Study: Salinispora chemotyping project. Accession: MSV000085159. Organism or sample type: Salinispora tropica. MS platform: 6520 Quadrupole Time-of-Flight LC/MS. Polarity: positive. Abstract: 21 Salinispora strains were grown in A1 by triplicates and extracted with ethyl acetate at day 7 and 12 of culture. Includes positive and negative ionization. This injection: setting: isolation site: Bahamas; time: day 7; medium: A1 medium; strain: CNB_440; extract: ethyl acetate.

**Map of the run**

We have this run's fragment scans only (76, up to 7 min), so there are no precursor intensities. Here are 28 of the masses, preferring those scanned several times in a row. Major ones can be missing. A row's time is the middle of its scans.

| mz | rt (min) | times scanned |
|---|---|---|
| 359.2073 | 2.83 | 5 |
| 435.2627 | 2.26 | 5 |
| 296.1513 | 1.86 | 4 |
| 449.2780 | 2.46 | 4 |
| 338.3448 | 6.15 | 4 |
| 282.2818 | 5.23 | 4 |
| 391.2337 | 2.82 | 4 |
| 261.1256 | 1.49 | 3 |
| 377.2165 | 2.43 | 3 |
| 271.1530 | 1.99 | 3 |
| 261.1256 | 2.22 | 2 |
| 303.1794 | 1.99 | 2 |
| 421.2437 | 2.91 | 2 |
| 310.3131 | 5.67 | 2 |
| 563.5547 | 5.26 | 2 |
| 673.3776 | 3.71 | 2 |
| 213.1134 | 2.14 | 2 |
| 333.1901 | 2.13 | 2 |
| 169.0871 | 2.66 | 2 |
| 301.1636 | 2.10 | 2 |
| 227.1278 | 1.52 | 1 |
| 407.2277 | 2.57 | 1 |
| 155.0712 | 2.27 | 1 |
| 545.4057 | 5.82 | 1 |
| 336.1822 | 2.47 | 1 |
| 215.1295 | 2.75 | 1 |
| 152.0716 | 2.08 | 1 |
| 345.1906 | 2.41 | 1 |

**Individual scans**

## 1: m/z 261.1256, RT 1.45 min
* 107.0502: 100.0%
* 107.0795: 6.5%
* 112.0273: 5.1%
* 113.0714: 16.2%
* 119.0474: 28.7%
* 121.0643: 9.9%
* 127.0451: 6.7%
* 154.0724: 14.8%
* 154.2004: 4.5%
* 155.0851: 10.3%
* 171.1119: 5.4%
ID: [M+H]+ of C14H16N2O3: cyclo(tyrosyl-prolyl), O=C1NC(Cc2ccc(O)cc2)C(=O)N2CCCC12, or an isomer much like it. Class: Carboxylic acids and derivatives.
Assigned peaks: m/z 155.0851 C12H11+ | m/z 154.0724 C7H10N2O2+• | m/z 121.0643 C8H9O+ | m/z 113.0714 C5H9N2O+ | m/z 107.0502 C7H7O+

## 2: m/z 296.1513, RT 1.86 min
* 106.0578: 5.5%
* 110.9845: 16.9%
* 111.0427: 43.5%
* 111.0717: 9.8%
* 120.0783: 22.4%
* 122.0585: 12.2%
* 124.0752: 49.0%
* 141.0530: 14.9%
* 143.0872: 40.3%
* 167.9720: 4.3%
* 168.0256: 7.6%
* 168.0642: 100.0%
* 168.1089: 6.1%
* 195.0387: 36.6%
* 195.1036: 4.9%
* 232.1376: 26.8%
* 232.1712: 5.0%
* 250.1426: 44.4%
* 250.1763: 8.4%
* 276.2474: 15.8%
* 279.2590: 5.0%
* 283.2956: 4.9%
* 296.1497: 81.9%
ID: C15H22NO5+; most likely C15H21NO5 as [M+H]+. No structure assigned.
Assigned peaks: m/z 296.1497 C15H22NO5+ precursor | m/z 250.1426 C14H20NO3+ (CH2O2 lost) | m/z 168.0642 C8H10NO3+ | m/z 124.0752 C7H10NO+ | m/z 111.0427 C6H7O2+
Chance of each structure for C15H21NO5 [M+H]+: CC12OC(=O)C1(C(O)C1C=CCCC1)NC(=O)C2CCO: 0.20 | none of these: 0.80

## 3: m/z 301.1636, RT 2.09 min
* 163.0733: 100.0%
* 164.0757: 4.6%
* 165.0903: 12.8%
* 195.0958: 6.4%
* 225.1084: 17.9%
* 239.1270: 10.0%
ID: C11H21N6O4+; most likely C11H20N6O4 as [M+H]+. No structure assigned.
Assigned peaks: m/z 225.1084 C8H13N6O2+ (C3H8O2 lost) | m/z 163.0733 C6H7N6+
Chance of each structure: COCNc1nc(N(CO)COC)nc(N(CO)COC)n1 as [M+H-H2O]+: 0.18 | COCNc1nc(NC(C)=O)nc(N(COC)COC)n1 as [M+H]+: 0.07 | COCN(CO)c1nc(NCO)nc(N(COC)COC)n1 as [M+H-H2O]+: 0.06 | COCNc1nc(N(C)COC)nc(N(C=O)COC)n1 as [M+H]+: 0.04 | none of these: 0.65

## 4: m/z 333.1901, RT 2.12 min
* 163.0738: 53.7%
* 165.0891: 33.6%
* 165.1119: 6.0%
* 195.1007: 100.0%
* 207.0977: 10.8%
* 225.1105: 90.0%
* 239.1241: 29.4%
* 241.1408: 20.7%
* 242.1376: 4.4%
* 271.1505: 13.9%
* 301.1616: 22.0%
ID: C12H25N6O5+; most likely C12H24N6O5 as [M+H]+. No structure assigned.
Assigned peaks: m/z 301.1616 C11H21N6O4+ (CH4O lost) | m/z 271.1505 C10H19N6O3+ (C2H6O2 lost) | m/z 241.1408 C9H17N6O2+ (C3H8O3 lost) | m/z 239.1241 C9H15N6O2+ | m/z 225.1105 C10H15N3O3+• | m/z 207.0977 C7H15N2O5+
Chance of each structure for C12H24N6O5 [M+H]+: COCN(COC)c1nc(NCO)nc(N(COC)COC)n1: 0.47 | COCNc1nc(N(CO)COC)nc(N(COC)COC)n1: 0.30 | none of these: 0.23

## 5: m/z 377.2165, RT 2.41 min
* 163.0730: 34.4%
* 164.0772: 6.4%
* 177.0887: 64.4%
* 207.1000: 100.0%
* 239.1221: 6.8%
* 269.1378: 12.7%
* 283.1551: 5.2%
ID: Level 2: C14H28N6O6 | [M+H]+ | O(C)CN(CO)c1nc(N(COC)COC)nc(N(COC)COC)n1 No standard was run, so an isomer is possible.
Assigned peaks: m/z 269.1378 C12H19N3O4+• | m/z 177.0887 C7H9N6+ | m/z 163.0730 C6H7N6+

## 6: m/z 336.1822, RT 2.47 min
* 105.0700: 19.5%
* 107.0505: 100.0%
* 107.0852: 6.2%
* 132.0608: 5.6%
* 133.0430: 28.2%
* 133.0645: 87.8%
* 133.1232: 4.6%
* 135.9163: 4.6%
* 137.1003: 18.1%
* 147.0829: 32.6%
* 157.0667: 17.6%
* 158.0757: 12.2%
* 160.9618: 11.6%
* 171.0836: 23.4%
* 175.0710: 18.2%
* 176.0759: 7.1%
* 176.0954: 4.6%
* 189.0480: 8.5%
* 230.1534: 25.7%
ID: C18H26NO5+; most likely C18H25NO5 as [M+H]+. No structure assigned.

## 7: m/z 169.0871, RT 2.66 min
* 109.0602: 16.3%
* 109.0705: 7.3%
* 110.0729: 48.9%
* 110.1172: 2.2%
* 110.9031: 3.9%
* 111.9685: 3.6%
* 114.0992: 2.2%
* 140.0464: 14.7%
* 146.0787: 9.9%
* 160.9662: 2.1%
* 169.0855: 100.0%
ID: C9H13O3+; most likely C9H12O3 as [M+H]+. No structure assigned. A better scan would help confirm this.
Assigned peaks: m/z 169.0855 C9H13O3+ precursor | m/z 140.0464 C7H8O3+•
Chance of each structure for C9H12O3 [M+H]+: CCCc1occc(=O)c1OC (in silico): 0.06 | 3-hydroxy-6-methyl-2-propylpyran-4-one, CCCc1oc(C)cc(=O)c1O: 0.04 | none of these: 0.90

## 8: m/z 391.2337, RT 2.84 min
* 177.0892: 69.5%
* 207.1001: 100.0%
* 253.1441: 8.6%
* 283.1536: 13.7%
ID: [M+H]+, C15H30N6O6, COCN(COC)c1nc(N(COC)COC)nc(N(COC)COC)n1, Hexa(methoxymethyl)melamine [level 2].
Assigned peaks: m/z 283.1536 C13H21N3O4+•

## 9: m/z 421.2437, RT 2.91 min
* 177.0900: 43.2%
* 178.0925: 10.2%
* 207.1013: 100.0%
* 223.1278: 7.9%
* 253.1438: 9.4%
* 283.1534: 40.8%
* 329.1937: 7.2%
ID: Likely COCOCN(COC)c1nc(N(COC)COC)nc(N(COC)COC)n1 (C16H32N6O7, [M+H]+).
Assigned peaks: m/z 329.1937 C13H25N6O4+ (C3H8O3 lost) | m/z 223.1278 C8H19N2O5+ | m/z 207.1013 C12H15O3+ | m/z 177.0900 C11H13O2+
Chance of each structure for C16H32N6O7 [M+H]+: COCOCN(COC)c1nc(N(COC)COC)nc(N(COC)COC)n1: 0.75 | none of these: 0.25

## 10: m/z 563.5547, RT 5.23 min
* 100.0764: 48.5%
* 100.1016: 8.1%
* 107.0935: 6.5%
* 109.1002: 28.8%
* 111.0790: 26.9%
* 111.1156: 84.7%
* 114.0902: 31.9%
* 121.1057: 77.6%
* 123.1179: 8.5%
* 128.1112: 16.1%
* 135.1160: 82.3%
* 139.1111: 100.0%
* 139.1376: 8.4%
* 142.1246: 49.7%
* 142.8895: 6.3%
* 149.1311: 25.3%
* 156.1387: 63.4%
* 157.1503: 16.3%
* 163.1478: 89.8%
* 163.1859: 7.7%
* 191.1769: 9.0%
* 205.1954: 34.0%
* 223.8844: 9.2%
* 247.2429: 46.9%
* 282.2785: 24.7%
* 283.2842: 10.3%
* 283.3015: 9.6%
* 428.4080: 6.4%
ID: C36H71N2O2+; most likely C18H35NO as [2M+H]+. No structure assigned. Another ion of the same compound would help confirm this.
Assigned peaks: m/z 282.2785 C18H36NO+ | m/z 247.2429 C18H31+ | m/z 205.1954 C15H25+ | m/z 163.1478 C12H19+ | m/z 156.1387 C9H18NO+ | m/z 149.1311 C11H17+ | m/z 139.1111 C9H15O+ | m/z 135.1160 C10H15+ | m/z 114.0902 C6H12NO+ | m/z 111.1156 C8H15+ | m/z 111.0790 C7H11O+ | m/z 109.1002 C8H13+ | m/z 100.0764 C5H10NO+

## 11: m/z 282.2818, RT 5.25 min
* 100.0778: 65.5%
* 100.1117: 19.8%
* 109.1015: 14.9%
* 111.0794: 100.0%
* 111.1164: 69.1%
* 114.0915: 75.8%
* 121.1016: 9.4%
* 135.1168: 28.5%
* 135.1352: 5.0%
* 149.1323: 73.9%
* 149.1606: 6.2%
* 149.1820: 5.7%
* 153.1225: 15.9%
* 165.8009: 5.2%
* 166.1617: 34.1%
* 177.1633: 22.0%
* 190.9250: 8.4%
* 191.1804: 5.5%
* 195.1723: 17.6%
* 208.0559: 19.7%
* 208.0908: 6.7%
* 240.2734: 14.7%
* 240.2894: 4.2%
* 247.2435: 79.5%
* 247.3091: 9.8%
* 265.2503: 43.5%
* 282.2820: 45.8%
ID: Comes out with scan 10, and together they fit one molecule, C18H35NO, as [2M+H]+ there and [M+H]+ here. That would make the ion C18H36NO+.
Assigned peaks: m/z 265.2503 C18H33O+ (NH3 lost) | m/z 247.2435 C18H31+ (H2O + NH3 lost) | m/z 149.1323 C11H17+ | m/z 135.1168 C10H15+ | m/z 121.1016 C9H13+ | m/z 114.0915 C6H12NO+ | m/z 111.1164 C8H15+ | m/z 111.0794 C7H11O+ | m/z 109.1015 C8H13+ | m/z 100.1117 C6H14N+

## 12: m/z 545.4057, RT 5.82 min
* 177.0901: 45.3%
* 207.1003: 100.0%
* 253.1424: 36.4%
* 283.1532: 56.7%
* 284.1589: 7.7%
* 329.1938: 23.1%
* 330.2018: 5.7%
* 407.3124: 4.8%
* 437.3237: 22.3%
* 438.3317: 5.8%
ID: C26H53N6O6+; most likely C26H52N6O6 as [M+H]+. No structure assigned.
Assigned peaks: m/z 438.3317 C24H44N3O4+ | m/z 437.3237 C24H43N3O4+• | m/z 330.2018 C15H28N3O5+ | m/z 207.1003 C12H15O3+ | m/z 177.0901 C11H13O2+
Chance of each structure for C26H52N6O6 [M+H]+: CCCCCCCCCCCCOCN(COC)c1nc(N(COC)COC)nc(N(COC)COC)n1 (in silico): 0.22 | none of these: 0.78

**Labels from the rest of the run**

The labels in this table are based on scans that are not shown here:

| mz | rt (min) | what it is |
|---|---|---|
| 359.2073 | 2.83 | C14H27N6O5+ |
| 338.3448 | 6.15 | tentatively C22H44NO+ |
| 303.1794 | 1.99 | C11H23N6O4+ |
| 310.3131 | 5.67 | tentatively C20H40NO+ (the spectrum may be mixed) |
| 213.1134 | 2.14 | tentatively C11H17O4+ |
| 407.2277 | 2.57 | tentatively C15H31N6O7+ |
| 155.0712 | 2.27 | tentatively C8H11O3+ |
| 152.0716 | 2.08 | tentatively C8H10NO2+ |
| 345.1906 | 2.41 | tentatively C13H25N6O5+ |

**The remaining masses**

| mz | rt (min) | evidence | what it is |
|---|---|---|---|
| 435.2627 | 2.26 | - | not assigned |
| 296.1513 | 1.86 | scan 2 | probably C15H21NO5 [M+H]+ |
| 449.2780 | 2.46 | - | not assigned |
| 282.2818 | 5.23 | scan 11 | probably C18H35NO [M+H]+ |
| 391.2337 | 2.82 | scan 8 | putatively Hexa(methoxymethyl)melamine, C15H30N6O6 [M+H]+, usually a lab contaminant |
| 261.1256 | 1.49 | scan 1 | cyclo(tyrosyl-prolyl) or an isomer, C14H16N2O3 [M+H]+ |
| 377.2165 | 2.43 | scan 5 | putatively COCN(CO)c1nc(N(COC)COC)nc(N(COC)COC)n1, C14H28N6O6 [M+H]+, usually a lab contaminant |
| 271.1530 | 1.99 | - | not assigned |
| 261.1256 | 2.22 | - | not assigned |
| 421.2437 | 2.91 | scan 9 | likely COCOCN(COC)c1nc(N(COC)COC)nc(N(COC)COC)n1, C16H32N6O7 [M+H]+, usually a lab contaminant |
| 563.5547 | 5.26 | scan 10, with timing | probably [2M+H]+ of the molecule that gives 282.2818 (C18H35NO) |
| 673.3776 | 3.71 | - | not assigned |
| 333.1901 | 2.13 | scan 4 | probably C12H24N6O5 [M+H]+ |
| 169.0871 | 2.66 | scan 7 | probably C9H12O3 [M+H]+ |
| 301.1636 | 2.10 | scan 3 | probably C11H20N6O4 [M+H]+ |
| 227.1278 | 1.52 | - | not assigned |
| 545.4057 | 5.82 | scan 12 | probably C26H52N6O6 [M+H]+ |
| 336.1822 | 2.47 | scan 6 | probably C18H25NO5 [M+H]+ |
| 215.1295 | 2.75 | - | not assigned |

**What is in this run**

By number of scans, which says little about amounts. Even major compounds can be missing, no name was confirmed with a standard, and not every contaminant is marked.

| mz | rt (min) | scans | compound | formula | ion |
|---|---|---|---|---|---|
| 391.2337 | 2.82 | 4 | putatively Hexa(methoxymethyl)melamine, usually a lab contaminant | C15H30N6O6 | [M+H]+ |
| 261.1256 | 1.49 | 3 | cyclo(tyrosyl-prolyl) or an isomer | C14H16N2O3 | [M+H]+ |
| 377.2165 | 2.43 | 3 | putatively COCN(CO)c1nc(N(COC)COC)nc(N(COC)COC)n1, usually a lab contaminant | C14H28N6O6 | [M+H]+ |
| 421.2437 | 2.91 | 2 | likely COCOCN(COC)c1nc(N(COC)COC)nc(N(COC)COC)n1, usually a lab contaminant | C16H32N6O7 | [M+H]+ |